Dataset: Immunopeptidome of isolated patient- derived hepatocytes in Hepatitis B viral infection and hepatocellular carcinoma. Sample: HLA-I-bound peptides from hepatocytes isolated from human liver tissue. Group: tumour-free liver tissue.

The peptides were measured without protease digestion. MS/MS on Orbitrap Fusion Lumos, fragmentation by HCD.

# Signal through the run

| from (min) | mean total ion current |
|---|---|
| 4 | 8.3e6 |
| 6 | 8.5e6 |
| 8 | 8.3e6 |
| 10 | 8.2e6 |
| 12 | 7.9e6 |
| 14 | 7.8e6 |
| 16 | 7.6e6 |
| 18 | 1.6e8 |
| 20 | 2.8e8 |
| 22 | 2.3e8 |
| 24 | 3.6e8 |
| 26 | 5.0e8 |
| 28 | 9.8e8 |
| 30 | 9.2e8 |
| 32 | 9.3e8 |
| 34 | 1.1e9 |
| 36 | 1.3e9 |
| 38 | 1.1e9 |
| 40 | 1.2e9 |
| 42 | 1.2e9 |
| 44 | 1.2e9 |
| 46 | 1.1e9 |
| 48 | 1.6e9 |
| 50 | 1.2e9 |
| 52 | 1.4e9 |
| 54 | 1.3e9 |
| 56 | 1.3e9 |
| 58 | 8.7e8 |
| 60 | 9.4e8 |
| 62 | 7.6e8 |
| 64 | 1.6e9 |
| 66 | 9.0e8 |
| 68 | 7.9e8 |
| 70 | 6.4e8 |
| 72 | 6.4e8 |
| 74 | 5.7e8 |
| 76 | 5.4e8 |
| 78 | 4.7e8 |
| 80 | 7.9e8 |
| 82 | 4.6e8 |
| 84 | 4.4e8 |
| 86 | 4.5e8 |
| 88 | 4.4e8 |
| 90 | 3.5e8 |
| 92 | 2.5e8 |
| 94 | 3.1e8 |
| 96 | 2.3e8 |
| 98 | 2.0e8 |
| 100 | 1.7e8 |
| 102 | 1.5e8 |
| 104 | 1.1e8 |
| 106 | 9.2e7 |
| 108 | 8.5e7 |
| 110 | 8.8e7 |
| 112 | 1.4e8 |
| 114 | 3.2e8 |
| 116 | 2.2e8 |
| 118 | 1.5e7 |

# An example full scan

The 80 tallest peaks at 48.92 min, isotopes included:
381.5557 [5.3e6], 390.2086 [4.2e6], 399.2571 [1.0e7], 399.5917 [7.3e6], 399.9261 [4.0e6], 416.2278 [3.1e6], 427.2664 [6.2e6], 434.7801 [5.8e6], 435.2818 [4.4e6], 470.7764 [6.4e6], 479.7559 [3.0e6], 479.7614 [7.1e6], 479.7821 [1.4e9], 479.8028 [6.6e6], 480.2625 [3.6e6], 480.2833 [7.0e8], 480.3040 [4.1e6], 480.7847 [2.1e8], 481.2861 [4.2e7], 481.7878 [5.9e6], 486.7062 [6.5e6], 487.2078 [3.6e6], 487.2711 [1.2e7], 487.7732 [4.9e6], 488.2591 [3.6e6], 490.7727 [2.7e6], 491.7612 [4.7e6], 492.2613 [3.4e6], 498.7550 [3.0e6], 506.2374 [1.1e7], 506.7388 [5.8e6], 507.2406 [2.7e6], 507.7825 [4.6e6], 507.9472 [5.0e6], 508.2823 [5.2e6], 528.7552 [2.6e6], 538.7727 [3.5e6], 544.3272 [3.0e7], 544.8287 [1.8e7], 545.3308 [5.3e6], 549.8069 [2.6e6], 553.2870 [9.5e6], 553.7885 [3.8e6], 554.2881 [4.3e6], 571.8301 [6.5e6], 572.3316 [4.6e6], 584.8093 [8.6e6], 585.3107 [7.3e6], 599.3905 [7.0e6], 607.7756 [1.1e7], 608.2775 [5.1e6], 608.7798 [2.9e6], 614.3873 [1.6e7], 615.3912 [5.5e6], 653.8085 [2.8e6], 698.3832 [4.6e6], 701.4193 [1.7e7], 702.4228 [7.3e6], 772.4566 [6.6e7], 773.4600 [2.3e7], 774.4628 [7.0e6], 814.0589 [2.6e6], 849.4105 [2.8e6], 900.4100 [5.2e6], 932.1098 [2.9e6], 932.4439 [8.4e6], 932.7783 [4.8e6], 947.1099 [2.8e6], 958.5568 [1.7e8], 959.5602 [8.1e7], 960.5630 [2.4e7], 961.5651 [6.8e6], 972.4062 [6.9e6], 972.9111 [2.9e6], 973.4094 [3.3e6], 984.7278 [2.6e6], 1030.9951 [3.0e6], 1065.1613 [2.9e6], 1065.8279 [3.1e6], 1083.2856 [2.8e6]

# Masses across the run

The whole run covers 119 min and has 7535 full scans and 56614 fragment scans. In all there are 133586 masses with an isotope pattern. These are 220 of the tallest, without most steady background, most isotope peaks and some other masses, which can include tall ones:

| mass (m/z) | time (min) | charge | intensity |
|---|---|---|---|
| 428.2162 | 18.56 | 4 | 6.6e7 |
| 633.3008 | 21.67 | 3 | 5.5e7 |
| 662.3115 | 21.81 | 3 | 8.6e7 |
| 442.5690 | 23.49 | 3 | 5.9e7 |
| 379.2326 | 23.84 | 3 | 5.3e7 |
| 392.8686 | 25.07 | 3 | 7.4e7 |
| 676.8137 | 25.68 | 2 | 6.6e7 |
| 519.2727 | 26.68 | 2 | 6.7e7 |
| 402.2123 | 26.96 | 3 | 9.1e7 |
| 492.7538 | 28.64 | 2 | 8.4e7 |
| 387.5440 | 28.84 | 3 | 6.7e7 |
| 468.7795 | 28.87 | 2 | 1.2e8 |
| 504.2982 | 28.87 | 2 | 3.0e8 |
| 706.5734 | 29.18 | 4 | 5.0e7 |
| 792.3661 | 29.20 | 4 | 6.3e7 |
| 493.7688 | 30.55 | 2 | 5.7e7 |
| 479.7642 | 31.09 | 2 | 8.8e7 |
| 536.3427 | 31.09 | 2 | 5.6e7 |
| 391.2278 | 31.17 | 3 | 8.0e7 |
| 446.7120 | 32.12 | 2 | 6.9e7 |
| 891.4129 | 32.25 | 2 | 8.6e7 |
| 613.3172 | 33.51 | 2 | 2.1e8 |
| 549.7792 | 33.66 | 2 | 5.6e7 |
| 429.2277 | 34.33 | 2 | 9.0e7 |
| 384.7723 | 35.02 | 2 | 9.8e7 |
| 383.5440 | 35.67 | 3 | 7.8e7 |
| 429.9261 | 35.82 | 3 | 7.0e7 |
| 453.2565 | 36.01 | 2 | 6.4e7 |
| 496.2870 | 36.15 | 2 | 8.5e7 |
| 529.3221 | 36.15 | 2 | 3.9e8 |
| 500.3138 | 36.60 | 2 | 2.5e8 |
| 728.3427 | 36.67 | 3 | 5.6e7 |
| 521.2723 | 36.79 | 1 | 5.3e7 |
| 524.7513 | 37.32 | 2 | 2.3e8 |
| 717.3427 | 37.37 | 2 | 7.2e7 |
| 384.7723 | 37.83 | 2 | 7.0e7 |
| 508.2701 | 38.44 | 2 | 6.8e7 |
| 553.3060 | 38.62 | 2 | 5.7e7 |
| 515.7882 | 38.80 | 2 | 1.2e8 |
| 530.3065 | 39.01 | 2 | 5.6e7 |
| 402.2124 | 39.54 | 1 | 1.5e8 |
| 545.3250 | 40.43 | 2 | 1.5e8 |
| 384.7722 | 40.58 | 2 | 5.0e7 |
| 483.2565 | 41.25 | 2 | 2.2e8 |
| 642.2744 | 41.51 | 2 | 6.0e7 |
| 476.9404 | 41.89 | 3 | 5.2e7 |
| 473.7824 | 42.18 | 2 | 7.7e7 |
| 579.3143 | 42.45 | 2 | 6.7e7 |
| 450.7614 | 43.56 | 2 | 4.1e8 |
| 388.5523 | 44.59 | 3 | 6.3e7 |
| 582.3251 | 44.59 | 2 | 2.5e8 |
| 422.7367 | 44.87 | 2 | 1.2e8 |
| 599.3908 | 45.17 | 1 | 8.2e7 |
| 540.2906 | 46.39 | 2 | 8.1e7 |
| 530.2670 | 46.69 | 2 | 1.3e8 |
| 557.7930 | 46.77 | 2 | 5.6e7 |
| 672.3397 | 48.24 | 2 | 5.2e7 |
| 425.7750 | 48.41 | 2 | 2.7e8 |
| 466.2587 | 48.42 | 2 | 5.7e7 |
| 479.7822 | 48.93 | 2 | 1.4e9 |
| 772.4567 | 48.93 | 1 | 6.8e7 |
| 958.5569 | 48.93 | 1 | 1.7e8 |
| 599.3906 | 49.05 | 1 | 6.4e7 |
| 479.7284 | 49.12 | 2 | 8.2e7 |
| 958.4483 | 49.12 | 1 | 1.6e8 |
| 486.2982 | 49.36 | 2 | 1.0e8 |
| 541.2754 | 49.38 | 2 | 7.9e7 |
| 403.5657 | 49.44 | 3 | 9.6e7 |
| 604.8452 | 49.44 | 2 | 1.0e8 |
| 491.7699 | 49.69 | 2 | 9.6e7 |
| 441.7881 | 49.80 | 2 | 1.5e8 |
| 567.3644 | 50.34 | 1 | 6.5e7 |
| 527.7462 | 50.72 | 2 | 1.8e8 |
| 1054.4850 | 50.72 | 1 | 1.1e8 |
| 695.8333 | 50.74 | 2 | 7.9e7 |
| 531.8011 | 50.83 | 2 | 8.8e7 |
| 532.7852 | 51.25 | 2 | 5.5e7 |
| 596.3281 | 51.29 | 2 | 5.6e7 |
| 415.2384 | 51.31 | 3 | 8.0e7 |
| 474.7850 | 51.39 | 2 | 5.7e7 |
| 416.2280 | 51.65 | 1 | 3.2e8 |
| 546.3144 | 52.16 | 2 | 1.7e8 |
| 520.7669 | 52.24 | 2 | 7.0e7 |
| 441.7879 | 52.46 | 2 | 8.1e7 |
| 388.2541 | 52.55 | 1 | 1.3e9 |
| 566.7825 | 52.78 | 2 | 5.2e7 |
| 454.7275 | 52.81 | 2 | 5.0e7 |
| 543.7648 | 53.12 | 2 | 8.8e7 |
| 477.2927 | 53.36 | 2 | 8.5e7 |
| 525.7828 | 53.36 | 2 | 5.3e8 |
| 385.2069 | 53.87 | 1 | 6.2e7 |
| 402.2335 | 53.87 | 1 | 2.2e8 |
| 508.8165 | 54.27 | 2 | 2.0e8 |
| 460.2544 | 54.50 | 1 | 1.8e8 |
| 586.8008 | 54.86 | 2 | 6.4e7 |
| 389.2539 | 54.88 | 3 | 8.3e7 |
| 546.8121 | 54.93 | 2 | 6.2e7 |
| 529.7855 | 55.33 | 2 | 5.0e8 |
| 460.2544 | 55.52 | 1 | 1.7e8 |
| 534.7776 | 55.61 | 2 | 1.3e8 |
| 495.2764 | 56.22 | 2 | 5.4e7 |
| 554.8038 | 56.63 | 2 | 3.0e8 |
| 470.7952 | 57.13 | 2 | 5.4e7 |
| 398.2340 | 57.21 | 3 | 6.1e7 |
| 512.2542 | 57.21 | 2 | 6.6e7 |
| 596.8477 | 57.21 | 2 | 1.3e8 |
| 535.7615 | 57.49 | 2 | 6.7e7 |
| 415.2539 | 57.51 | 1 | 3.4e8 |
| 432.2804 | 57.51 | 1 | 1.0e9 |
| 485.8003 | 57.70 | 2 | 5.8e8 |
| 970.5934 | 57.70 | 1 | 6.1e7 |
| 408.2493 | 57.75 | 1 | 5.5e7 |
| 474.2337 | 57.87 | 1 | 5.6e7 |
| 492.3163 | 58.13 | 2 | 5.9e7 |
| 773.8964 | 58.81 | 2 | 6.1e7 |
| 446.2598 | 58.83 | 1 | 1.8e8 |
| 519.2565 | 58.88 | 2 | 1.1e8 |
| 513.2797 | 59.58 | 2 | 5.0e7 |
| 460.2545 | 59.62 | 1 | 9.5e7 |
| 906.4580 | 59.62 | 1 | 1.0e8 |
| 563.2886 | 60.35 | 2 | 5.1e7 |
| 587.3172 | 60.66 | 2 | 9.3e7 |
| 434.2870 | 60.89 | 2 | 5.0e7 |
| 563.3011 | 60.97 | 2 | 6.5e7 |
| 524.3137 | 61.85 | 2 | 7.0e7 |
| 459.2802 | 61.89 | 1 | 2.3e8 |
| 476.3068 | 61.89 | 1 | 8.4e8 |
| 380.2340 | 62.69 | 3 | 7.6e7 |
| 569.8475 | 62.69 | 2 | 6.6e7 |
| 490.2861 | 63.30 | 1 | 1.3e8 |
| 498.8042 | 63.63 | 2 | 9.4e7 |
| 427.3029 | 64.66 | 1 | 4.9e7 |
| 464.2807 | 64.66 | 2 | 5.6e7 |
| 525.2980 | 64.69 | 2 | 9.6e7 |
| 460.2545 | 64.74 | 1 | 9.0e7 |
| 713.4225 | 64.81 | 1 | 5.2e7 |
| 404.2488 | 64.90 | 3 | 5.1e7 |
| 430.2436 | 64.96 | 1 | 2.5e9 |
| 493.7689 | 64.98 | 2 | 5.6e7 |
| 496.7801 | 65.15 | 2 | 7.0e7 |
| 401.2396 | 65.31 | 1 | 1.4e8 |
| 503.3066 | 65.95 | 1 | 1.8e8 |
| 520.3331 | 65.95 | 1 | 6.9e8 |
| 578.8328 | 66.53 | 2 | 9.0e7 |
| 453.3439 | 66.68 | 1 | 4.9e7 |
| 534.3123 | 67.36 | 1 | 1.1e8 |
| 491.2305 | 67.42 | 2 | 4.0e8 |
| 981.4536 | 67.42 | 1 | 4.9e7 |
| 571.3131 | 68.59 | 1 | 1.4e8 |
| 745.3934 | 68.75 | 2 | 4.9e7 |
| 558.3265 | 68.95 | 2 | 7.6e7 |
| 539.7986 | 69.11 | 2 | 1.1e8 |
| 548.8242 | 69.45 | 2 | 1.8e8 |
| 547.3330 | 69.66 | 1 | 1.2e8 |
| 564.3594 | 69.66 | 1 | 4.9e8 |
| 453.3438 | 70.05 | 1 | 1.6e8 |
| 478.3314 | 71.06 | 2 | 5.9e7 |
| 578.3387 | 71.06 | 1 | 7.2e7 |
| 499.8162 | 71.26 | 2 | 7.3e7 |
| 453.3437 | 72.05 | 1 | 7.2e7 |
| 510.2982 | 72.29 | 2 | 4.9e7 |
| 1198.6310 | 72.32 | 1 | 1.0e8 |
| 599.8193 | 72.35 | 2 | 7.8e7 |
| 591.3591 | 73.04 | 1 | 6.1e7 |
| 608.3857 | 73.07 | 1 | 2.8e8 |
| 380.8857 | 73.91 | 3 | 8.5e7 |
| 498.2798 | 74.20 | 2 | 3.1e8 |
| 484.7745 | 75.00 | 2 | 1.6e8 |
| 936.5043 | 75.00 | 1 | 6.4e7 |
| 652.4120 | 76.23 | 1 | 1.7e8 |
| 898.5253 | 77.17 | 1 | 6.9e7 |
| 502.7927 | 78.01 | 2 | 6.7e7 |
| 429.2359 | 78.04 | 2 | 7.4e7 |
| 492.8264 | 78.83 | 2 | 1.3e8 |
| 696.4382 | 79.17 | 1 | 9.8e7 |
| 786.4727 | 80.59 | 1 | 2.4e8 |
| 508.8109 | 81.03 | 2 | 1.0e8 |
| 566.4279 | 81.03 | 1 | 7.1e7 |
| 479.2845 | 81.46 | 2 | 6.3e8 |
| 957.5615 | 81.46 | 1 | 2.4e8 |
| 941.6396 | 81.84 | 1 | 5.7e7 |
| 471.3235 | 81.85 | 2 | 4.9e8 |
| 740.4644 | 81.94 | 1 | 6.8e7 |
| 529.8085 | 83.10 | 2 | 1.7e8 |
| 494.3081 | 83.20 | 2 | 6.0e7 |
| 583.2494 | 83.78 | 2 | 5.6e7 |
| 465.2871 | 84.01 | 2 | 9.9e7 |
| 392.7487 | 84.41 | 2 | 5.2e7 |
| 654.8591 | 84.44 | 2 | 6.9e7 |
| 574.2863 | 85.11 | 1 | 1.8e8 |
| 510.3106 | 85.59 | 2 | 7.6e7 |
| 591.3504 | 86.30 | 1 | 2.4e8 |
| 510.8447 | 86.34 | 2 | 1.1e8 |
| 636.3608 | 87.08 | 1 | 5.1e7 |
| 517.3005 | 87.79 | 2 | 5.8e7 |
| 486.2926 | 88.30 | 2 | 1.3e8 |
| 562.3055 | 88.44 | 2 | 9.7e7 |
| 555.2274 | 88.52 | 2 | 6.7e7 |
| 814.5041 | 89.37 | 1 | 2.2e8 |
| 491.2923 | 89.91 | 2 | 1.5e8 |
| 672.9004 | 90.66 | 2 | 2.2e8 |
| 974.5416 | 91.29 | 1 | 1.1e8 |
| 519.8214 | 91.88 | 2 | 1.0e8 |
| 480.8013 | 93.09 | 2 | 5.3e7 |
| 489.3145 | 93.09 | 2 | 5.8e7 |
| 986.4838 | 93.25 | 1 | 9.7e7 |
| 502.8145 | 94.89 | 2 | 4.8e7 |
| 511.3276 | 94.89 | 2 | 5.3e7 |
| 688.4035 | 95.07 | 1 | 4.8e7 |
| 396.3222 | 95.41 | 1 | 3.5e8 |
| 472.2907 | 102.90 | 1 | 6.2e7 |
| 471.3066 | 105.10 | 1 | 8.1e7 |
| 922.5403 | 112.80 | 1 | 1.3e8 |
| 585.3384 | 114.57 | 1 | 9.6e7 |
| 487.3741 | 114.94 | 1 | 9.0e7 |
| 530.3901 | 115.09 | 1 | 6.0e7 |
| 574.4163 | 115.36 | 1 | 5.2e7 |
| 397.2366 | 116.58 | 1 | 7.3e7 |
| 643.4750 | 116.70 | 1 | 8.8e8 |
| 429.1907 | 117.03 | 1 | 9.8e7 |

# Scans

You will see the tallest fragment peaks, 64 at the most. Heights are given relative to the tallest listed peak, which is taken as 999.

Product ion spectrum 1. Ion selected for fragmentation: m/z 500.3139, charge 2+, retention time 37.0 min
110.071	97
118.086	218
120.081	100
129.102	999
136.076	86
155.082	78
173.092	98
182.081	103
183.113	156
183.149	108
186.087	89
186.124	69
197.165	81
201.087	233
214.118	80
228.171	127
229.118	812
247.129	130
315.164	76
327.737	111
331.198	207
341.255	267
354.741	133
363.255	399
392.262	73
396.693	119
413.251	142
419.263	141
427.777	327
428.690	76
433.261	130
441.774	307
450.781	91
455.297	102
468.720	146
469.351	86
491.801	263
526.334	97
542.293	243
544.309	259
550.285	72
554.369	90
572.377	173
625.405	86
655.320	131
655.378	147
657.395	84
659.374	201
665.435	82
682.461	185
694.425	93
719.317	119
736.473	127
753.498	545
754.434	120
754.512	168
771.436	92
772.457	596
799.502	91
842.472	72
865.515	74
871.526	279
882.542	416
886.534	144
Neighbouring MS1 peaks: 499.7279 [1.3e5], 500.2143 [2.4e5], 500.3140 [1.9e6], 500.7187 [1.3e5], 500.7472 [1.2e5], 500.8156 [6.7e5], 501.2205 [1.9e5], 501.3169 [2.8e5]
Peptide candidates:
* KVIKNVAEV | 99%
Source protein: Cytochrome P450 2E1 (CYP2E1, P05181)
Peaks accounted for: 229.118: y(2)-H2O | 772.457: y(7) | 753.498: b(7) | 882.542: b(8) | 441.774: b(8) 2+ | 871.526: y(8) | 341.255: b(3) | 491.801: precursor-NH3 2+ | 201.087: int(AE) | 118.086: y(1) | 659.374: y(6) | 682.461: b(6) | 413.251: int(KNVA) | 247.129: y(2) | 433.261: b(8)-NH3 2+ | 736.473: b(7)-NH3 | 228.171: b(2) | 455.297: int(VIKN) | 173.092: int(AE-CO) | 469.351: b(4) | 665.435: b(6)-NH3 | 214.118: int(NV) | 865.515: b(8)-NH3 | 186.124: int(NV-CO)
Further peaks fit a co-eluting peptide: ASANLGGVPSK/2 at m/z 500.78, with 331.198: y(3) | 544.309: y(6) | 657.395: y(7) | 771.436: y(8) | 842.472: y(9)

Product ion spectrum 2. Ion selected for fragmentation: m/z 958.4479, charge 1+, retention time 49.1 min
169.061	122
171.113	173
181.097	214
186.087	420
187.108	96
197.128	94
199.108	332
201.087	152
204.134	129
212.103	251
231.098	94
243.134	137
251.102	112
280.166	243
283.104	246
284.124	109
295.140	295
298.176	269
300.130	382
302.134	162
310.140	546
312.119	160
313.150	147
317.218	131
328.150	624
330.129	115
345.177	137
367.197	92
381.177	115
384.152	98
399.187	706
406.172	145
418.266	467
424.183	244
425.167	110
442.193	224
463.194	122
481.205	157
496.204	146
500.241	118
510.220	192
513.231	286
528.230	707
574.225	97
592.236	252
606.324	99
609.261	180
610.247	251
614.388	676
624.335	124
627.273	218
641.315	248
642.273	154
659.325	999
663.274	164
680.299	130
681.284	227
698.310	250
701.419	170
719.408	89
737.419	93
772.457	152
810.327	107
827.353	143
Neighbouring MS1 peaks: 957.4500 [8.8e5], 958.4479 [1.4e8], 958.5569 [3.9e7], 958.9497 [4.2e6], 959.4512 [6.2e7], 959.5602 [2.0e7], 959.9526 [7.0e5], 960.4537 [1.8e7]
Peptide candidates:
* GQNPTEAEL | 99%
Source protein: Calmodulin-1 (CALM1, P0DP23) (or a close relative)
Peaks accounted for: 659.325: y(6) | 528.230: int(PTEAE) | 399.187: int(PTEA) | 328.150: int(PTE) | 310.140: int(PTE-H2O) | 186.087: b(2) | 300.130: b(3) | 295.140: int(NPT-H2O) | 610.247: b(6)-NH3 | 698.310: b(7) | 641.315: y(6)-H2O | 681.284: b(7)-NH3 | 442.193: int(NPTE) | 627.273: b(6) | 609.261: b(6)-H2O | 302.134: int(TEA) | 312.119: int(EAE-H2O) | 481.205: b(5)-NH3 | 313.150: int(NPT) | 827.353: b(8) | 243.134: y(2)-H2O | 680.299: b(7)-H2O | 330.129: int(EAE) | 284.124: int(TEA-H2O) | 810.327: b(8)-NH3

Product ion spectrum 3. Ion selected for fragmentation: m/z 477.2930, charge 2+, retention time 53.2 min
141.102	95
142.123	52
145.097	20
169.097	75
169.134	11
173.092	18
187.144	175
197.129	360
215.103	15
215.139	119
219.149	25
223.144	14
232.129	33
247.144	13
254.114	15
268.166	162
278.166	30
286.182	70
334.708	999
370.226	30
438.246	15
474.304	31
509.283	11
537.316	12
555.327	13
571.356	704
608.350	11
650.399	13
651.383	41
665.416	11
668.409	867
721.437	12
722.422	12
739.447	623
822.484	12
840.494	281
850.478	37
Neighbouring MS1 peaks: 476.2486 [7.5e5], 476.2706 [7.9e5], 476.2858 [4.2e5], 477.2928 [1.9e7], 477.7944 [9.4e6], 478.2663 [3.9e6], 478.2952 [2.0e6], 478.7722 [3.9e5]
Peptide candidates:
* ITAPPSRVL | 99%
Source protein: Stearoyl-CoA desaturase (SCD, O00767)
Peaks accounted for: 334.708: y(6) 2+ | 668.409: y(6) | 571.356: y(5) | 739.447: y(7) | 197.129: b(2)-H2O | 840.494: y(8) | 187.144: a(2) | 268.166: b(3)-H2O | 215.139: b(2) | 141.102: int(AP-CO) | 169.097: int(AP) | 651.383: y(6)-NH3 | 474.304: y(4) | 370.226: y(7) 2+ | 145.097: int(TA-CO) | 173.092: int(TA) | 438.246: int(PPSR) | 650.399: y(6)-H2O | 721.437: y(7)-H2O | 722.422: y(7)-NH3 | 537.316: int(PPSRV) | 822.484: b(8)

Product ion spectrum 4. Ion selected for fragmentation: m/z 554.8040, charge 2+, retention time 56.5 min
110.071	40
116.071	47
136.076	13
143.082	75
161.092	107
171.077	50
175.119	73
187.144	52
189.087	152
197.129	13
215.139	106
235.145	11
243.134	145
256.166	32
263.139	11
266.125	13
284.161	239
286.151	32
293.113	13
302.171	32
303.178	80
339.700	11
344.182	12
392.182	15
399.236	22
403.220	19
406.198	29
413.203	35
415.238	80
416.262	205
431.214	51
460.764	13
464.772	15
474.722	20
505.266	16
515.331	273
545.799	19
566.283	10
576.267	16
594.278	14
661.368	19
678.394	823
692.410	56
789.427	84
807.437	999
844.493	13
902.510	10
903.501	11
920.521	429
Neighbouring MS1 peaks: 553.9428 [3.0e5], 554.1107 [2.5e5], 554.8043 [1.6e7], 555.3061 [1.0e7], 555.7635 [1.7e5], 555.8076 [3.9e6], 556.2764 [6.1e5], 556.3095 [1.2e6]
Peptide candidates:
* STIEYVIQR | 99%
Source protein: Protein transport protein Sec23B (SEC23B, Q15437)
Peaks accounted for: 807.437: y(6) | 678.394: y(5) | 920.521: y(7) | 515.331: y(4) | 284.161: b(3)-H2O | 416.262: y(3) | 189.087: b(2) | 243.134: int(IE) | 161.092: a(2) | 215.139: int(TI) | 789.427: y(6)-H2O | 303.178: y(2) | 175.119: y(1) | 187.144: int(TI-CO) | 431.214: b(4) | 171.077: b(2)-H2O | 413.203: b(4)-H2O | 302.171: b(3) | 286.151: y(2)-NH3 | 406.198: int(IEY) | 399.236: y(3)-NH3 | 403.220: a(4) | 661.368: y(5)-NH3 | 545.799: precursor-H2O 2+ | 576.267: b(5)-H2O | 505.266: int(IEYV) | 392.182: int(EYV) | 594.278: b(5) | 136.076: imm(Y) | 293.113: int(EY) | 460.764: y(7) 2+ | 197.129: int(TI-H2O) | 344.182: int(TIE) | 263.139: int(YV) | 235.145: int(YV-CO) | 339.700: y(5) 2+ | 903.501: y(7)-NH3 | 902.510: y(7)-H2O | 566.283: a(5)

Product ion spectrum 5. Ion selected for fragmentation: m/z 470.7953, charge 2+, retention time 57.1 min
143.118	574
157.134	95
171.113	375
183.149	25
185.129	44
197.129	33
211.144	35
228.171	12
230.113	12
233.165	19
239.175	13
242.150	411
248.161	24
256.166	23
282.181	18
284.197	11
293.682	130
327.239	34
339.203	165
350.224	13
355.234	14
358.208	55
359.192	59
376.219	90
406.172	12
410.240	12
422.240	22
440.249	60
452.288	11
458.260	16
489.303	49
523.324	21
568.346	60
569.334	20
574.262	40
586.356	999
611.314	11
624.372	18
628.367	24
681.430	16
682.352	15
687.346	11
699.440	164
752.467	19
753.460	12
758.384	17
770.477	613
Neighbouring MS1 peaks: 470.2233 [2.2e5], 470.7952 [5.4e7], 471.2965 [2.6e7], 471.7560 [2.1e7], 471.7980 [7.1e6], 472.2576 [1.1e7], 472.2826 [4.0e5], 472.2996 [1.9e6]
Peptide candidates:
* AVALPLQTK | 99%
Source protein: Pleiotropic regulator 1 (PLRG1, O43660)
Peaks accounted for: 586.356: y(5) | 770.477: y(7) | 143.118: a(2) | 242.150: b(3) | 171.113: b(2) | 339.203: int(PLQ) | 699.440: y(6) | 293.682: y(5) 2+ | 157.134: int(AL-CO) | 376.219: y(3) | 568.346: y(5)-H2O | 440.249: int(PLQT) | 359.192: y(3)-NH3 | 358.208: y(3)-H2O | 489.303: y(4) | 185.129: int(AL) | 211.144: int(LP) | 327.239: a(4) | 183.149: int(LP-CO) | 248.161: y(2) | 569.334: y(5)-NH3 | 752.467: y(7)-H2O | 282.181: int(ALP) | 681.430: y(6)-H2O | 355.234: b(4) | 350.224: y(6) 2+ | 230.113: int(QT) | 452.288: b(5) | 284.197: int(VAL)

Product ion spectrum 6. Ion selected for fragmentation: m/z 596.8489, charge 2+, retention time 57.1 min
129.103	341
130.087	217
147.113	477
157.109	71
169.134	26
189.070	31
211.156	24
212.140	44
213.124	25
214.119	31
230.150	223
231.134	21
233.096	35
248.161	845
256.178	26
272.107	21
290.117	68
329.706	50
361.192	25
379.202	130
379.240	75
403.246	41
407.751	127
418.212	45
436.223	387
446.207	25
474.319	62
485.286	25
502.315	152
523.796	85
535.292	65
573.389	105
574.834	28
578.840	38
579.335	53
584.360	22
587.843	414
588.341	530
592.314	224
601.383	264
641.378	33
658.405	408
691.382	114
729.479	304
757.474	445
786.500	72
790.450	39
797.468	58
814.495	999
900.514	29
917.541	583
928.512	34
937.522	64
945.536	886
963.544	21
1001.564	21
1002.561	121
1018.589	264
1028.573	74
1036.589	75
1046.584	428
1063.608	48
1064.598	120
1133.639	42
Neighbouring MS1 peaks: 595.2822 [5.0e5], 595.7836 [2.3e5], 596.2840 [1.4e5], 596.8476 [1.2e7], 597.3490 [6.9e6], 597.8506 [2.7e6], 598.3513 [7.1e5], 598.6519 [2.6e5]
Peptide candidates:
* RVFVVGVGMTK | 99%
Source protein: Sterol carrier protein 2 (SCP2, P22307)
Peaks accounted for: 814.495: b(8) | 945.536: b(9) | 248.161: y(2) | 917.541: a(9) | 588.341: precursor-NH3 2+ | 147.113: y(1) | 757.474: b(7) | 1046.584: b(10) | 587.843: precursor-H2O 2+ | 658.405: b(6) | 436.223: y(4) | 129.103: y(1)-H2O | 729.479: a(7) | 601.383: b(5) | 1018.589: a(10) | 592.314: y(6) | 230.150: y(2)-H2O | 130.087: y(1)-NH3 | 502.315: b(4) | 379.202: y(3) | 407.751: b(8) 2+ | 691.382: y(7) | 573.389: a(5) | 523.796: b(10) 2+ | 1036.589: y(10) | 379.240: b(7) 2+ | 1028.573: b(10)-H2O | 786.500: a(8) | 290.117: int(GMT) | 535.292: y(5) | 937.522: y(9) | 474.319: a(4) | 797.468: b(8)-NH3 | 329.706: b(6) 2+ | 418.212: y(4)-H2O | 403.246: b(3) | 790.450: y(8) | 233.096: int(MT) | 928.512: b(9)-NH3 | 641.378: b(6)-NH3 | 214.119: int(GVG) | 189.070: int(GM) | 256.178: b(2) | 361.192: y(3)-H2O | 485.286: b(4)-NH3 | 584.360: b(5)-NH3 | 231.134: y(2)-NH3 | 272.107: int(GMT-H2O)

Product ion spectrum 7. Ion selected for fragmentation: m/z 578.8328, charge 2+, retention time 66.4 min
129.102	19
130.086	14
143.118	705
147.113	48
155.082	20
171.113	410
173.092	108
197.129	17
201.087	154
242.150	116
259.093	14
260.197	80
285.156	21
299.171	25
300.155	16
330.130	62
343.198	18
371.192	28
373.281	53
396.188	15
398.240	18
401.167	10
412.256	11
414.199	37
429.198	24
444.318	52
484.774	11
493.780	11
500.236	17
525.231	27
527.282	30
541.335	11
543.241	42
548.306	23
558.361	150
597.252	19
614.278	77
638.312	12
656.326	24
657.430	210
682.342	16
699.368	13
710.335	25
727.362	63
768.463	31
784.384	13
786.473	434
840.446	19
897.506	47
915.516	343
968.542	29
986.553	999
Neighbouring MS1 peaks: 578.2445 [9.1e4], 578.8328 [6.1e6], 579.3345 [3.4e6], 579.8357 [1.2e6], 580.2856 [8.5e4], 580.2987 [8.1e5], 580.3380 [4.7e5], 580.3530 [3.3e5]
Peptide candidates:
* AVAEEVNAILK | 99%
Source protein: Receptor-type tyrosine-protein phosphatase N2 (PTPRN2, Q92932) (or a close relative)
Peaks accounted for: 986.553: y(9) | 143.118: a(2) | 786.473: y(7) | 171.113: b(2) | 915.516: y(8) | 657.430: y(6) | 201.087: int(AE) | 558.361: y(5) | 242.150: b(3) | 173.092: int(AE-CO) | 260.197: y(2) | 330.130: int(AEE) | 373.281: y(3) | 444.318: y(4) | 147.113: y(1) | 897.506: y(8)-H2O | 414.199: int(EVNA) | 768.463: y(7)-H2O | 968.542: y(9)-H2O | 371.192: b(4) | 299.171: int(NAI) | 429.198: int(VAEE) | 285.156: int(VNA) | 129.102: y(1)-H2O | 343.198: a(4) | 398.240: int(VNAI) | 500.236: b(5) | 300.155: int(VAE) | 130.086: y(1)-NH3 | 259.093: int(EE) | 784.384: b(8) | 484.774: y(9)-H2O 2+ | 541.335: y(5)-NH3 | 412.256: int(NAIL) | 493.780: y(9) 2+

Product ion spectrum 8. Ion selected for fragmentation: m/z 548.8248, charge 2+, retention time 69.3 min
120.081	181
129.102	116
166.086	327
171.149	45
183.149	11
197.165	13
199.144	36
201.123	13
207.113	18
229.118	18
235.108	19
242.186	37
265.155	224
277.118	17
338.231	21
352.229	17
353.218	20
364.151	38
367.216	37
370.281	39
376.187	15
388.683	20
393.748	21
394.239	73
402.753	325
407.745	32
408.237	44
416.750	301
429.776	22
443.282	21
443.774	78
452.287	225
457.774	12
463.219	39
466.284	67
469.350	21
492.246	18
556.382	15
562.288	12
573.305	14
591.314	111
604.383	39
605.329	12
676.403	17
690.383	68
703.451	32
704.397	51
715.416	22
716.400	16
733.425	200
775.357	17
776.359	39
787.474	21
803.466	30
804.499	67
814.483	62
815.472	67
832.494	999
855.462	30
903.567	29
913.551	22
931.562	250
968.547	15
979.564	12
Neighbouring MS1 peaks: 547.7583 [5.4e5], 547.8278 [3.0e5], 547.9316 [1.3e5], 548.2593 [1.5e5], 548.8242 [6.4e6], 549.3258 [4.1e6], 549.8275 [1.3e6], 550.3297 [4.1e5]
Peptide candidates:
* KIKSFEVVF | 99%
Source protein: Thioredoxin-interacting protein (TXNIP, Q9H3M7)
Peaks accounted for: 832.494: b(7) | 166.086: y(1) | 416.750: b(7) 2+ | 931.562: b(8) | 265.155: y(2) | 733.425: b(6) | 120.081: imm(F) | 466.284: b(8) 2+ | 804.499: a(7) | 815.472: b(7)-NH3 | 814.483: b(7)-H2O | 171.149: int(VV-CO) | 408.237: b(7)-NH3 2+ | 463.219: int(SFEV) | 370.281: b(3) | 604.383: b(5) | 364.151: int(SFE) | 367.216: b(6) 2+ | 242.186: b(2) | 199.144: int(VV) | 407.745: b(7)-H2O 2+ | 855.462: y(7) | 903.567: a(8) | 913.551: b(8)-H2O | 715.416: b(6)-H2O | 235.108: int(SF) | 492.246: int(KSFE) | 207.113: int(SF-CO) | 229.118: int(EV) | 277.118: int(FE) | 716.400: b(6)-NH3 | 376.187: int(FEV) | 968.547: y(8) | 201.123: int(EV-CO) | 457.774: b(8)-NH3 2+

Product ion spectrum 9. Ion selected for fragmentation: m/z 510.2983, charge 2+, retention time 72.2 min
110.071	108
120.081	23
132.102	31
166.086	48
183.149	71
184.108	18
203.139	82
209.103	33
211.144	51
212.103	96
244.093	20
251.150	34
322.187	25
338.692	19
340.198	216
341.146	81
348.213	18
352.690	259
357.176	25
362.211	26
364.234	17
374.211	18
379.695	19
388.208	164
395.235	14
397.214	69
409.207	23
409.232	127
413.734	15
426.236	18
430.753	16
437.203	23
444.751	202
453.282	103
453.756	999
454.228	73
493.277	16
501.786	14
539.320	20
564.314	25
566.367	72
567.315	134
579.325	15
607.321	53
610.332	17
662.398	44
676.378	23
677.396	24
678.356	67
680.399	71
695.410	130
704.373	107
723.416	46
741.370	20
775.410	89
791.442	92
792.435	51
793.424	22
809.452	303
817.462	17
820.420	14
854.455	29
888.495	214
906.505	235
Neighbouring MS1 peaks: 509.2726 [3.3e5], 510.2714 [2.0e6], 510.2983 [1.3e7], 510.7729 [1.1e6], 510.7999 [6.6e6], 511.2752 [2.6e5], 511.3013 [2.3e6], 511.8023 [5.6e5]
Peptide candidates:
* IPNEIIHAL | 99%
Source protein: Heterogeneous nuclear ribonucleoprotein M (HNRNPM, P52272)
Peaks accounted for: 453.756: y(8) 2+ | 809.452: y(7) | 906.505: y(8) | 340.198: y(3) | 888.495: b(8) | 444.751: b(8) 2+ | 567.315: b(5) | 695.410: y(6) | 409.232: b(7) 2+ | 110.071: imm(H) | 704.373: int(PNEIIH) | 453.282: y(4) | 212.103: int(PN) | 791.442: y(7)-H2O | 203.139: y(2) | 341.146: int(PNE) | 454.228: b(4) | 566.367: y(5) | 183.149: a(2) | 680.399: b(6) | 211.144: b(2) | 251.150: int(IH) | 209.103: int(HA) | 132.102: y(1) | 357.176: int(NEI) | 322.187: y(3)-H2O | 677.396: y(6)-H2O | 437.203: b(4)-NH3 | 244.093: int(NE) | 539.320: a(5) | 426.236: a(4) | 184.108: int(PN-CO) | 364.234: int(IIH) | 817.462: b(7) | 493.277: int(EIIH) | 501.786: precursor-NH3 2+

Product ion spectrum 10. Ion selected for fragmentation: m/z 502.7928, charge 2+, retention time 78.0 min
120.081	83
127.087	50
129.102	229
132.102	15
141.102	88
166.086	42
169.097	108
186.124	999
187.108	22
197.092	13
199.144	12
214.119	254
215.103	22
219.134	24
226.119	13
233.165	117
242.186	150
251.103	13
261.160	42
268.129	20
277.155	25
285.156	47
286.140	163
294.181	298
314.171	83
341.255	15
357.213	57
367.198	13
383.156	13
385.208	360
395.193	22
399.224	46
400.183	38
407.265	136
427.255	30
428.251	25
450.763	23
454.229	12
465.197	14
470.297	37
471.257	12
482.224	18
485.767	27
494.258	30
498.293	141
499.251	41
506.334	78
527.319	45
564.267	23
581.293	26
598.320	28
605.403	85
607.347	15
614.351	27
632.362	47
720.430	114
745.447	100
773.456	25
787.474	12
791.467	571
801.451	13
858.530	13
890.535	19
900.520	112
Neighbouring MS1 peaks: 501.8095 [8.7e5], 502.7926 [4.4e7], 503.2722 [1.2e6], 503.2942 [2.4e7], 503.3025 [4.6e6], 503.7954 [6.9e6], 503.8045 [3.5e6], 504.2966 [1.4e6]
Peptide candidates:
* NVADVVIKF | 99%
Source protein: Dolichyl-diphosphooligosaccharide--protein glycosyltransferase subunit 2 (RPN2, P04844)
Peaks accounted for: 186.124: a(2) | 791.467: y(7) | 385.208: int(VADV) | 294.181: y(2) | 214.119: b(2) | 286.140: int(VAD) | 242.186: int(IK) | 407.265: y(3) | 720.430: y(6) | 605.403: y(5) | 314.171: int(DVV) | 120.081: imm(F) | 506.334: y(4) | 285.156: b(3) | 166.086: y(1) | 499.251: b(5) | 400.183: b(4) | 427.255: int(DVVI) | 598.320: b(6) | 581.293: b(6)-NH3 | 773.456: y(7)-H2O | 277.155: y(2)-NH3 | 215.103: int(DV) | 187.108: int(DV-CO) | 268.129: b(3)-NH3 | 890.535: y(8) | 482.224: b(5)-NH3 | 341.255: int(VIK) | 383.156: b(4)-NH3 | 197.092: b(2)-NH3 | 199.144: int(VV) | 471.257: a(5)
Further peaks fit a co-eluting peptide: FLLGKEVSL/2 at m/z 503.30, with 132.102: y(1) | 219.134: y(2) | 261.160: b(2) | 632.362: y(6) | 745.447: y(7) | 787.474: b(7) | 858.530: y(8)

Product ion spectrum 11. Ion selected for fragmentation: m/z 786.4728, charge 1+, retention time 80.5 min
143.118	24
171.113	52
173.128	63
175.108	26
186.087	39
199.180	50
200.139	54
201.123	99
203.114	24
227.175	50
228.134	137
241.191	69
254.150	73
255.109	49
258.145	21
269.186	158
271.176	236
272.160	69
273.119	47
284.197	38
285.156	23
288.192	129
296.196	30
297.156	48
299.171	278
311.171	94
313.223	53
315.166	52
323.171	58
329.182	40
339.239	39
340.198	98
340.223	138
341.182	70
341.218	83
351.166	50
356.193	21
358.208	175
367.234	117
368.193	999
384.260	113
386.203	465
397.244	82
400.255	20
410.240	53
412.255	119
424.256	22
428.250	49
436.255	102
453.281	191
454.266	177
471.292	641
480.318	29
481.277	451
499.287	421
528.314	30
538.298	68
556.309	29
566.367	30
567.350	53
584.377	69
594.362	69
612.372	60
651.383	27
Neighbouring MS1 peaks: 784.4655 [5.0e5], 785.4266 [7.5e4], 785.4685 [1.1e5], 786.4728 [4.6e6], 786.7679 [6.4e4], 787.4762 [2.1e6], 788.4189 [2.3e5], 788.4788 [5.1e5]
Peptide candidates:
* SLAGGIIGV | 95%
Source protein: Heterogeneous nuclear ribonucleoprotein K (HNRNPK, P61978)
Peaks accounted for: 368.193: b(5)-H2O | 471.292: a(6) | 386.203: b(5) | 481.277: b(6)-H2O | 499.287: b(6) | 299.171: int(LAGG) | 358.208: a(5) | 228.134: int(GGI) | 288.192: y(3) | 201.123: b(2) | 311.171: b(4)-H2O | 341.218: int(GGII) | 584.377: a(7) | 594.362: b(7)-H2O | 272.160: b(3) | 173.128: a(2) | 612.372: b(7) | 171.113: int(GI) | 199.180: int(II-CO) | 227.175: int(II) | 329.182: b(4) | 186.087: int(AGG) | 284.197: int(GII) | 651.383: b(8)-H2O | 175.108: y(2) | 143.118: int(GI-CO)

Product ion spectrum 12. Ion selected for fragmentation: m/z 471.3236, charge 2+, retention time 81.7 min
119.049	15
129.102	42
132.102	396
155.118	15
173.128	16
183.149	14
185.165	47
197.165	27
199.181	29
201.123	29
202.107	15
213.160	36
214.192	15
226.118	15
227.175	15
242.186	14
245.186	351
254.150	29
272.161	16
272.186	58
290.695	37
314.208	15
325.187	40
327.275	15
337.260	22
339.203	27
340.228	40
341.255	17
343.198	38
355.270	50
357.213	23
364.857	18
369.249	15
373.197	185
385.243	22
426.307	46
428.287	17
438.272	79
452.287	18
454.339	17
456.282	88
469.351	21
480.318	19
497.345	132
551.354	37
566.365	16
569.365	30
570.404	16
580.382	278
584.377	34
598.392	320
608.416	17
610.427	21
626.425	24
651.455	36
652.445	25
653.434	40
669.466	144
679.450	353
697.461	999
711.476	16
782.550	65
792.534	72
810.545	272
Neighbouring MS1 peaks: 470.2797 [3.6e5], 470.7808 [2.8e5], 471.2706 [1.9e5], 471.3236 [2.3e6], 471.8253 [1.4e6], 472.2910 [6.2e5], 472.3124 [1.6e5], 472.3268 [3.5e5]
Peptide candidates:
* KLLAATVLL | 99%
Source protein: Apolipoprotein A-II (APOA2, P02652)
Peaks accounted for: 697.461: b(7) | 132.102: y(1) | 679.450: b(7)-H2O | 245.186: y(2) | 598.392: b(6) | 580.382: b(6)-H2O | 810.545: b(8) | 669.466: a(7) | 497.345: b(5) | 792.534: b(8)-H2O | 782.550: a(8) | 355.270: b(3) | 185.165: int(VL-CO) | 426.307: b(4) | 340.228: b(7)-H2O 2+ | 343.198: int(AATV) | 290.695: b(6)-H2O 2+ | 213.160: int(VL) | 569.365: y(6)-H2O | 201.123: int(TV) | 254.150: int(ATV-H2O) | 357.213: int(LAAT) | 337.260: b(3)-H2O | 385.243: int(ATVL) | 469.351: a(5) | 480.318: b(5)-NH3 | 272.161: int(ATV) | 173.128: int(TV-CO) | 327.275: a(3) | 314.208: int(TVL) | 369.249: int(LLAA) | 227.175: y(2)-H2O | 214.192: a(2) | 242.186: b(2)

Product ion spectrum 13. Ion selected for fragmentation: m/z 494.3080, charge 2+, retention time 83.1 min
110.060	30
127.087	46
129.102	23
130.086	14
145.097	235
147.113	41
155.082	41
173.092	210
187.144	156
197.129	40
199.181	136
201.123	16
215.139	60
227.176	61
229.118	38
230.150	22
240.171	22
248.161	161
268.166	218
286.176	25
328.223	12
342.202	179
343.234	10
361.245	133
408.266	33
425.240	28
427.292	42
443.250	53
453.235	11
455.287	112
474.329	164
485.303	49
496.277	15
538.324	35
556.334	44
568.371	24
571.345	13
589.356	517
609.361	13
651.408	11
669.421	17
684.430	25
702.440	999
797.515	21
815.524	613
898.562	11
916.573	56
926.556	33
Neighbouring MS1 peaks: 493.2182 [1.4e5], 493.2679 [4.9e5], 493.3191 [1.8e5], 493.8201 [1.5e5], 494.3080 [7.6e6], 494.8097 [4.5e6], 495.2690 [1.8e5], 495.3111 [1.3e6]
Peptide candidates:
* ATIIDILTK | 99%
Source protein: Annexin A1 (ANXA1, P04083)
Peaks accounted for: 702.440: y(6) | 815.524: y(7) | 589.356: y(5) | 145.097: a(2) | 268.166: b(3)-H2O | 173.092: b(2) | 342.202: int(IID) | 474.329: y(4) | 248.161: y(2) | 187.144: int(TI-CO) | 199.181: int(II-CO) | 361.245: y(3) | 455.287: int(IIDI) | 227.176: int(II) | 215.139: int(TI) | 916.573: y(8) | 443.250: int(TIID) | 485.303: precursor-H2O 2+ | 147.113: y(1) | 155.082: b(2)-H2O | 197.129: int(TI-H2O) | 229.118: int(ID) | 408.266: y(7) 2+ | 286.176: b(3) | 684.430: y(6)-H2O | 129.102: y(1)-H2O | 230.150: y(2)-H2O | 797.515: y(7)-H2O | 201.123: int(ID-CO) | 496.277: b(5)-H2O | 130.086: y(1)-NH3 | 609.361: b(6)-H2O | 571.345: y(5)-H2O | 328.223: int(TII) | 898.562: y(8)-H2O | 343.234: y(3)-H2O

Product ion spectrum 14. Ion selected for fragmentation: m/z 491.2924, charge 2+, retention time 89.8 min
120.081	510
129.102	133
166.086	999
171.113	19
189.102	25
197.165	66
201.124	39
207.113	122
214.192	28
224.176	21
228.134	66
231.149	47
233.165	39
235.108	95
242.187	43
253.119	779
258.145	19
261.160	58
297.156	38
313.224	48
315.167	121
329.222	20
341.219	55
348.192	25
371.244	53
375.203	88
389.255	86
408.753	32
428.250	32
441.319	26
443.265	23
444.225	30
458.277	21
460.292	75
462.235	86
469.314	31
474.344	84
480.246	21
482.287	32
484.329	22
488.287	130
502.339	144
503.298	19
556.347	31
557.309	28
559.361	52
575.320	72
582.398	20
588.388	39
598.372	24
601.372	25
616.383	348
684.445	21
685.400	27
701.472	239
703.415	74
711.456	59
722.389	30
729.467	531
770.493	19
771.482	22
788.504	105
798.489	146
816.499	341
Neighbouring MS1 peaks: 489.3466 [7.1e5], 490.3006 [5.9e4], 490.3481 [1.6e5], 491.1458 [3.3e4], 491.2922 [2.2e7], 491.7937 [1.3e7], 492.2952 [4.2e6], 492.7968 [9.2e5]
Peptide candidates:
* KLFIGGLSF | 99%
Source protein: Heterogeneous nuclear ribonucleoproteins A2/B1 (HNRNPA2B1, P22626) (or a close relative)
Peaks accounted for: 166.086: y(1) | 253.119: y(2) | 729.467: b(7) | 120.081: imm(F) | 616.383: b(6) | 816.499: b(8) | 701.472: a(7) | 798.489: b(8)-H2O | 502.339: b(4) | 315.167: int(GGLS) | 788.504: a(8) | 235.108: y(2)-H2O | 375.203: int(FIGG) | 389.255: b(3) | 462.235: y(5)-H2O | 474.344: a(4) | 575.320: y(6)-H2O | 228.134: int(IGG) | 711.456: b(7)-H2O | 261.160: int(LF) | 341.219: int(IGGL) | 371.244: b(3)-H2O | 559.361: b(5) | 242.187: b(2) | 588.388: a(6) | 201.124: int(LS) | 233.165: int(LF-CO) | 408.753: b(8) 2+ | 482.287: precursor-H2O 2+ | 722.389: y(7)-H2O | 214.192: a(2) | 348.192: y(3)-H2O | 598.372: b(6)-H2O | 484.329: b(4)-H2O | 480.246: y(5) | 224.176: b(2)-H2O | 258.145: int(GLS) | 171.113: int(IG)

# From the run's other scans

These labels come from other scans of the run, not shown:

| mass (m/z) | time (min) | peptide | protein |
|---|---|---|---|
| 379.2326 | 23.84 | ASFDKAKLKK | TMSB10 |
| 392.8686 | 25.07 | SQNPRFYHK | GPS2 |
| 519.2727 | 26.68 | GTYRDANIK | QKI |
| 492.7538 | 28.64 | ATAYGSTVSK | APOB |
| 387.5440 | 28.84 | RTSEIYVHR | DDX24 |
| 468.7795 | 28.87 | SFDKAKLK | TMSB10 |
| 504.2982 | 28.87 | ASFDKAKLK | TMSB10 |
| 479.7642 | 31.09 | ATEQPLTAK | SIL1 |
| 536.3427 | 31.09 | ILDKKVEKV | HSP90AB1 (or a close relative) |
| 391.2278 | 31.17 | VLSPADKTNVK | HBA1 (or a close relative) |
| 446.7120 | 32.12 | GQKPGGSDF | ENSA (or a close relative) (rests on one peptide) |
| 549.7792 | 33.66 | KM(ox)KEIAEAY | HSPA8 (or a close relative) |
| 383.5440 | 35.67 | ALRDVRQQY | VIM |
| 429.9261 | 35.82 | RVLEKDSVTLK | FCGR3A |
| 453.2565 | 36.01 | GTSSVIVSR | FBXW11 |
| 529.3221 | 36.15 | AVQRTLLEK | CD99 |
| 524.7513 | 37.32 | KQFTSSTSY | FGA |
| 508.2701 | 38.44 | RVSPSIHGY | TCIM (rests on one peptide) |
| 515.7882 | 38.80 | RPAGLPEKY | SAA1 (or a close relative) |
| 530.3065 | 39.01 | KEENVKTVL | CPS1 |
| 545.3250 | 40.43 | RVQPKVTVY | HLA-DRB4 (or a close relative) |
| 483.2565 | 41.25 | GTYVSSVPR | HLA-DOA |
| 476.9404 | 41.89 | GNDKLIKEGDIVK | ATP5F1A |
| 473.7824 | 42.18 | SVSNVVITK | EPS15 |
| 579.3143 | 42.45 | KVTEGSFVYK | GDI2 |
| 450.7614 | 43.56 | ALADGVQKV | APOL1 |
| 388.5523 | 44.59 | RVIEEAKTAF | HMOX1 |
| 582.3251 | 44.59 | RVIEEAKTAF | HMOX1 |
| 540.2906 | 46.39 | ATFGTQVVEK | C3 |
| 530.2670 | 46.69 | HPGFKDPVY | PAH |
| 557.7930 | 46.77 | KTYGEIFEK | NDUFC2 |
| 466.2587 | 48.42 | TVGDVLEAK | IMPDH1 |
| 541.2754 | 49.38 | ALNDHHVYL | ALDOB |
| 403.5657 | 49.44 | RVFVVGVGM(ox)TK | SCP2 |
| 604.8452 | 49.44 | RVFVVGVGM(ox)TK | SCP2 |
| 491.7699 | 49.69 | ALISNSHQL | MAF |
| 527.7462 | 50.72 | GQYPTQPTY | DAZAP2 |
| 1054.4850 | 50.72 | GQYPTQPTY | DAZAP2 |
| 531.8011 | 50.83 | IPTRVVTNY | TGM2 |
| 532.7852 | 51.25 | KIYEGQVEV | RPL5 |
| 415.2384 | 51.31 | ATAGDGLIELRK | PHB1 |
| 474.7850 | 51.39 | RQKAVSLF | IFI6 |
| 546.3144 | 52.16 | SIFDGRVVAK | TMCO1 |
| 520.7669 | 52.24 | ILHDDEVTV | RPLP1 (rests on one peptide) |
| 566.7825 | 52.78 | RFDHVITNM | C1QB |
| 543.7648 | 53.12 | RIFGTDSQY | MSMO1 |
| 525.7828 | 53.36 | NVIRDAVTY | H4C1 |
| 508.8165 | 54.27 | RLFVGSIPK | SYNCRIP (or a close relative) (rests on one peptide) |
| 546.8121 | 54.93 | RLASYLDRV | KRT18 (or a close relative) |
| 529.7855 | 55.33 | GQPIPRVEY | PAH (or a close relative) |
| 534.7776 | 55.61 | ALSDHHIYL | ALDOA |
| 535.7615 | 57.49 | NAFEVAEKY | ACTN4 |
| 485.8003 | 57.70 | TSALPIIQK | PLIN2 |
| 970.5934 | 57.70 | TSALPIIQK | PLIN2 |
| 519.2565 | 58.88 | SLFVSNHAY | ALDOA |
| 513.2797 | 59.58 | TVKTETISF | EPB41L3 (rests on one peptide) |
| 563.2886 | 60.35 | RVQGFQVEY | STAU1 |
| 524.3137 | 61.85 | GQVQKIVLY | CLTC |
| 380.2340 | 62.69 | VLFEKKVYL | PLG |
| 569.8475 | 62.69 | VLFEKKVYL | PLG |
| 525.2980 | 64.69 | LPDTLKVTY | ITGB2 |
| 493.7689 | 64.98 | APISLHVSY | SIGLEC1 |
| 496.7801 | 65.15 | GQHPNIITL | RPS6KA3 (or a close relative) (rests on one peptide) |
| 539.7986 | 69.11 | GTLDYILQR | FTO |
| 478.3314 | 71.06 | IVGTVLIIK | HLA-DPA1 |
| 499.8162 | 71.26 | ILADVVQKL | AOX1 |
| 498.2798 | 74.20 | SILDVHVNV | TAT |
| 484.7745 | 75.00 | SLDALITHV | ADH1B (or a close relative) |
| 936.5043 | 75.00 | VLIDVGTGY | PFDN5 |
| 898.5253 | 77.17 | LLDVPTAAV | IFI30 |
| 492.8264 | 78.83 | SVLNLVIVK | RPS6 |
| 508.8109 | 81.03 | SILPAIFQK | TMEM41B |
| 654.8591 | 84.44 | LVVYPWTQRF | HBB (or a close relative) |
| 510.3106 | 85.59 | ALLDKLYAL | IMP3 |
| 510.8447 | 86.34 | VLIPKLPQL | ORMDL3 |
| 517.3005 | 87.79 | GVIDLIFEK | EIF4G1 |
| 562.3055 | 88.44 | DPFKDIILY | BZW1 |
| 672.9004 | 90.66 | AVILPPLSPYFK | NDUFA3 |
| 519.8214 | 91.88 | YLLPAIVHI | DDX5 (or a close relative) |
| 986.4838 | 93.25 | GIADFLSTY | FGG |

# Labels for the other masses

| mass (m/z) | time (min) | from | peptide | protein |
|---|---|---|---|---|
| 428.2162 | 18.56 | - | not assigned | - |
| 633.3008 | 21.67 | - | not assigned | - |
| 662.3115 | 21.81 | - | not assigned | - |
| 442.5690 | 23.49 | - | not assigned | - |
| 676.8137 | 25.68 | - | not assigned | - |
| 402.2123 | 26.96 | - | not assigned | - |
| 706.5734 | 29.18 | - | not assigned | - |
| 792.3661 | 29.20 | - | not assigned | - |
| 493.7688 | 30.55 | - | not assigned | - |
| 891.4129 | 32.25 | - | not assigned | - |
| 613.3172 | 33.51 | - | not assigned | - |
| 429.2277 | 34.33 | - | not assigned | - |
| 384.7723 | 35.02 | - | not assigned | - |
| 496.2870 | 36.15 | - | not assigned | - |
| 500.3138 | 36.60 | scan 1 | KVIKNVAEV | CYP2E1 |
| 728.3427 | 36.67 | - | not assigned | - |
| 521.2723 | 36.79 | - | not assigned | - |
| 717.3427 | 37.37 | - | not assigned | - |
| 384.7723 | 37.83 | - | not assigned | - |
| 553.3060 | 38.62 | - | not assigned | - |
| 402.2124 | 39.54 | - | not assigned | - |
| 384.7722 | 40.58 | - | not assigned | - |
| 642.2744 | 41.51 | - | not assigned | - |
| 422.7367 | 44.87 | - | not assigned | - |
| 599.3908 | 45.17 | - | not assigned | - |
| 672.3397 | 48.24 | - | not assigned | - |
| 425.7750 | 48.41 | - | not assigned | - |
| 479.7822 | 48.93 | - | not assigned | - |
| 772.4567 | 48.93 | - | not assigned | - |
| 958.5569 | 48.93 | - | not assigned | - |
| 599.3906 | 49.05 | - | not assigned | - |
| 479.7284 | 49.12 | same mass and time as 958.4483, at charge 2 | GQNPTEAEL | CALM1 (or a close relative) |
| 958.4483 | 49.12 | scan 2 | GQNPTEAEL | CALM1 (or a close relative) |
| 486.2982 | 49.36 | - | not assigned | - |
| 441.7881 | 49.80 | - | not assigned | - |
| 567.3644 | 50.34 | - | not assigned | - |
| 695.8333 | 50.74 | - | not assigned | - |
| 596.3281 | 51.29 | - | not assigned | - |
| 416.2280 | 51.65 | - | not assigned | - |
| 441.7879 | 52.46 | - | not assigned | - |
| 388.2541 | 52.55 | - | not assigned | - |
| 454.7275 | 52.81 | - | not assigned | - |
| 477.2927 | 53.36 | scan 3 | ITAPPSRVL | SCD |
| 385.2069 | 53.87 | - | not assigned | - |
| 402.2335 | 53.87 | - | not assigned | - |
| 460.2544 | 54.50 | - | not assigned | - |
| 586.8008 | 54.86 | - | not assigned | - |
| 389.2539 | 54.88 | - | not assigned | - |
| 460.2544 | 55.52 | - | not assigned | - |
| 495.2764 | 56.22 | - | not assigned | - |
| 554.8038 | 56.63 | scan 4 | STIEYVIQR | SEC23B |
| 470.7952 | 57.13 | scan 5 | AVALPLQTK | PLRG1 |
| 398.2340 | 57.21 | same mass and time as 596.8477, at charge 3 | RVFVVGVGMTK | SCP2 |
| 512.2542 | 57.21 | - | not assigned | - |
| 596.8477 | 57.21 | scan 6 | RVFVVGVGMTK | SCP2 |
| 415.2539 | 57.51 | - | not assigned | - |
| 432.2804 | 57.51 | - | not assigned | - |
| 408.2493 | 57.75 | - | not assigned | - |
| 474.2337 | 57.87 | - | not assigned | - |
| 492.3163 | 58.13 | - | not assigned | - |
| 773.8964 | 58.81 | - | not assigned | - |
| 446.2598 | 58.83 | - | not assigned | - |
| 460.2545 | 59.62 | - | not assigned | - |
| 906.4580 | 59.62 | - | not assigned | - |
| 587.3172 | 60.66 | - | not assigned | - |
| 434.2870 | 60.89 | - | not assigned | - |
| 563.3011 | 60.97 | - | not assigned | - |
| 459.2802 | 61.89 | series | probably a PEG-type polymer or detergent, in a series 44.026 Da apart in neutral mass | - |
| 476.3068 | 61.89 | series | probably a PEG-type polymer or detergent, in a series 44.026 Da apart in neutral mass | - |
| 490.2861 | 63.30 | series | probably a PEG-type polymer or detergent, in a series 44.026 Da apart in neutral mass | - |
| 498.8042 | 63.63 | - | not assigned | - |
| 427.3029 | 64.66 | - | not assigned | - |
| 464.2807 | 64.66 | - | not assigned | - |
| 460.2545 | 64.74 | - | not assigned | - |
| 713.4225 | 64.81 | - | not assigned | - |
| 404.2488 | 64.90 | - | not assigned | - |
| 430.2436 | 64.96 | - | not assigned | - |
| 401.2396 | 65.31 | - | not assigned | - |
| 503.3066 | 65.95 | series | probably a PEG-type polymer or detergent, in a series 44.026 Da apart in neutral mass | - |
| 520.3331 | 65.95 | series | probably a PEG-type polymer or detergent, in a series 44.026 Da apart in neutral mass | - |
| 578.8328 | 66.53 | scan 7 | AVAEEVNAILK | PTPRN2 (or a close relative) |
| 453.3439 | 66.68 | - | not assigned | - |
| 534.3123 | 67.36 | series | probably a PEG-type polymer or detergent, in a series 44.026 Da apart in neutral mass | - |
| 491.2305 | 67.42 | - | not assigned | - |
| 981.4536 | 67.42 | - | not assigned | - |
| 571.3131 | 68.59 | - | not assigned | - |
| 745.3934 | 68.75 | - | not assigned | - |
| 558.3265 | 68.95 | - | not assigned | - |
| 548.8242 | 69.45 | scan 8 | KIKSFEVVF | TXNIP |
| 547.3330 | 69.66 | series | probably a PEG-type polymer or detergent, in a series 44.026 Da apart in neutral mass | - |
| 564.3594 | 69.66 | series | probably a PEG-type polymer or detergent, in a series 44.026 Da apart in neutral mass | - |
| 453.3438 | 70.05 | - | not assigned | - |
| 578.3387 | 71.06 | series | probably a PEG-type polymer or detergent, in a series 44.026 Da apart in neutral mass | - |
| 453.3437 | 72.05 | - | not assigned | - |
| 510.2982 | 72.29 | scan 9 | IPNEIIHAL | HNRNPM |
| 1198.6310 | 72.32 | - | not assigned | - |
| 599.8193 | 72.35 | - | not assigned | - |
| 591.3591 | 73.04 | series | probably a PEG-type polymer or detergent, in a series 44.026 Da apart in neutral mass | - |
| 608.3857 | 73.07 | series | probably a PEG-type polymer or detergent, in a series 44.026 Da apart in neutral mass | - |
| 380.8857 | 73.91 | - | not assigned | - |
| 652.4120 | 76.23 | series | probably a PEG-type polymer or detergent, in a series 44.026 Da apart in neutral mass | - |
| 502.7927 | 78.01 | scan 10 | NVADVVIKF | RPN2 |
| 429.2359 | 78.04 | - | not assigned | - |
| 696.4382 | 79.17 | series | probably a PEG-type polymer or detergent, in a series 44.026 Da apart in neutral mass | - |
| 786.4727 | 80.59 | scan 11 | SLAGGIIGV | HNRNPK |
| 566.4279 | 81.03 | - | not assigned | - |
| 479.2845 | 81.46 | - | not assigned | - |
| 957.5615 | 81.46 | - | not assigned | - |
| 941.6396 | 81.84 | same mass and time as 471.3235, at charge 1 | KLLAATVLL | APOA2 |
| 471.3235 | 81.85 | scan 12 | KLLAATVLL | APOA2 |
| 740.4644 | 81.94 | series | probably a PEG-type polymer or detergent, in a series 44.026 Da apart in neutral mass | - |
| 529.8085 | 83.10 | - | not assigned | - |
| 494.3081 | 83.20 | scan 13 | ATIIDILTK | ANXA1 |
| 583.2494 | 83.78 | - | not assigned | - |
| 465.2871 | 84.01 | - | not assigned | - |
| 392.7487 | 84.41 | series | probably a PEG-type polymer or detergent, in a series 44.026 Da apart in neutral mass | - |
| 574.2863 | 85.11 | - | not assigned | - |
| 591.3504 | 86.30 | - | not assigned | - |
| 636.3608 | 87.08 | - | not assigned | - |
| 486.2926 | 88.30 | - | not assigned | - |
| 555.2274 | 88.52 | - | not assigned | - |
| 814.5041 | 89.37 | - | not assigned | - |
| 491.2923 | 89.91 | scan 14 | KLFIGGLSF | HNRNPA2B1 (or a close relative) |
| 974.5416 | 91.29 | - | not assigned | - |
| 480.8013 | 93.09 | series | probably a PEG-type polymer or detergent, in a series 44.026 Da apart in neutral mass | - |
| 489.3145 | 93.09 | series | probably a PEG-type polymer or detergent, in a series 44.026 Da apart in neutral mass | - |
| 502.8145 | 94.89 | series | probably a PEG-type polymer or detergent, in a series 44.026 Da apart in neutral mass | - |
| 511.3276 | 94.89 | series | probably a PEG-type polymer or detergent, in a series 44.026 Da apart in neutral mass | - |
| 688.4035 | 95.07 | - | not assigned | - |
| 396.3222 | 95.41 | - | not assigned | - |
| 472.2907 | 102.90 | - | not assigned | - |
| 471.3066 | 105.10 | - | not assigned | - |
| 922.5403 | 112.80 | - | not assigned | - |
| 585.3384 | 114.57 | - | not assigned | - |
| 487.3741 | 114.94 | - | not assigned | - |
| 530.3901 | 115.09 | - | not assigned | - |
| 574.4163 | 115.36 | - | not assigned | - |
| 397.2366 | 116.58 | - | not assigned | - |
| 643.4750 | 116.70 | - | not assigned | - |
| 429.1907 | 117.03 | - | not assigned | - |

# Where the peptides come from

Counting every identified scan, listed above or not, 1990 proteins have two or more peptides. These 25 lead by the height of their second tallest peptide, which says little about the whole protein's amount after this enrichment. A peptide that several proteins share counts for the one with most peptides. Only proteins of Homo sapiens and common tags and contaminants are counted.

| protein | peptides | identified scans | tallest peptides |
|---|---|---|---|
| Phenylalanine-4-hydroxylase (PAH, P00439) | 7 | 8 | 5.0e8 1.3e8 1.1e7 |
| Thymosin beta-10 (TMSB10, P63313) | 5 | 5 | 3.0e8 1.2e8 5.3e7 |
| Fructose-bisphosphate aldolase A (ALDOA, P04075) | 5 | 5 | 1.3e8 1.1e8 1.7e7 |
| Carbamoyl-phosphate synthase [ammonia], mitochondrial (CPS1, P31327) | 761 | 886 | 6.3e7 5.6e7 4.8e7 |
| Clathrin heavy chain 1 (CLTC, Q00610) | 20 | 27 | 7.0e7 4.3e7 3.2e7 |
| Complement C3 (C3, P01024) | 13 | 19 | 8.1e7 4.0e7 1.6e7 |
| All-trans-retinol dehydrogenase [NAD(+)] ADH1B (ADH1B, P00325) | 7 | 7 | 1.6e8 4.0e7 1.2e7 |
| Actin, cytoplasmic 1 (ACTB, P60709) | 26 | 38 | 4.8e7 3.9e7 2.8e7 |
| Heat shock cognate 71 kDa protein (HSPA8, P11142) | 13 | 18 | 5.6e7 3.6e7 1.9e7 |
| Protein C-ets-2 (ETS2, P15036) | 3 | 3 | 3.7e7 3.5e7 4.2e5 |
| Talin-1 (TLN1, Q9Y490) | 23 | 23 | 3.6e7 3.4e7 2.9e7 |
| WD repeat-containing protein 1 (WDR1, O75083) | 7 | 7 | 4.0e7 3.4e7 4.4e6 |
| Alpha-1-antitrypsin (SERPINA1, P01009) | 7 | 7 | 4.4e7 3.3e7 1.7e6 |
| Calcium load-activated calcium channel (TMCO1, Q9UM00) | 4 | 4 | 1.7e8 3.2e7 2.6e6 |
| HLA class II histocompatibility antigen, DR beta 3 chain (HLA-DRB3, P79483) | 2 | 2 | 3.5e7 3.2e7 |
| Hemoglobin subunit alpha (HBA1, P69905) | 58 | 65 | 8.0e7 3.1e7 2.2e7 |
| HLA class I histocompatibility antigen, alpha chain E (HLA-E, P13747) | 5 | 9 | 3.7e7 3.1e7 6.6e6 |
| Elongation factor 1-alpha 1 (EEF1A1, P68104) (or a close relative) | 10 | 12 | 3.2e7 3.0e7 1.1e7 |
| DAZ-associated protein 2 (DAZAP2, Q15038) | 4 | 4 | 1.8e8 3.0e7 4.9e5 |
| Programmed cell death 6-interacting protein (PDCD6IP, Q8WUM4) | 5 | 6 | 4.2e7 2.9e7 4.9e6 |
| Alpha-actinin-1 (ACTN1, P12814) | 6 | 6 | 3.7e7 2.8e7 4.0e6 |
| Apolipoprotein B-100 (APOB, P04114) | 49 | 54 | 8.4e7 2.6e7 1.4e7 |
| Ceruloplasmin (CP, P00450) | 14 | 14 | 3.1e7 2.5e7 1.1e7 |
| Aldehyde oxidase (AOX1, Q06278) | 13 | 16 | 7.3e7 2.4e7 1.1e7 |
| HLA class II histocompatibility antigen, DP alpha 1 chain (HLA-DPA1, P20036) | 5 | 6 | 5.9e7 2.4e7 1.4e7 |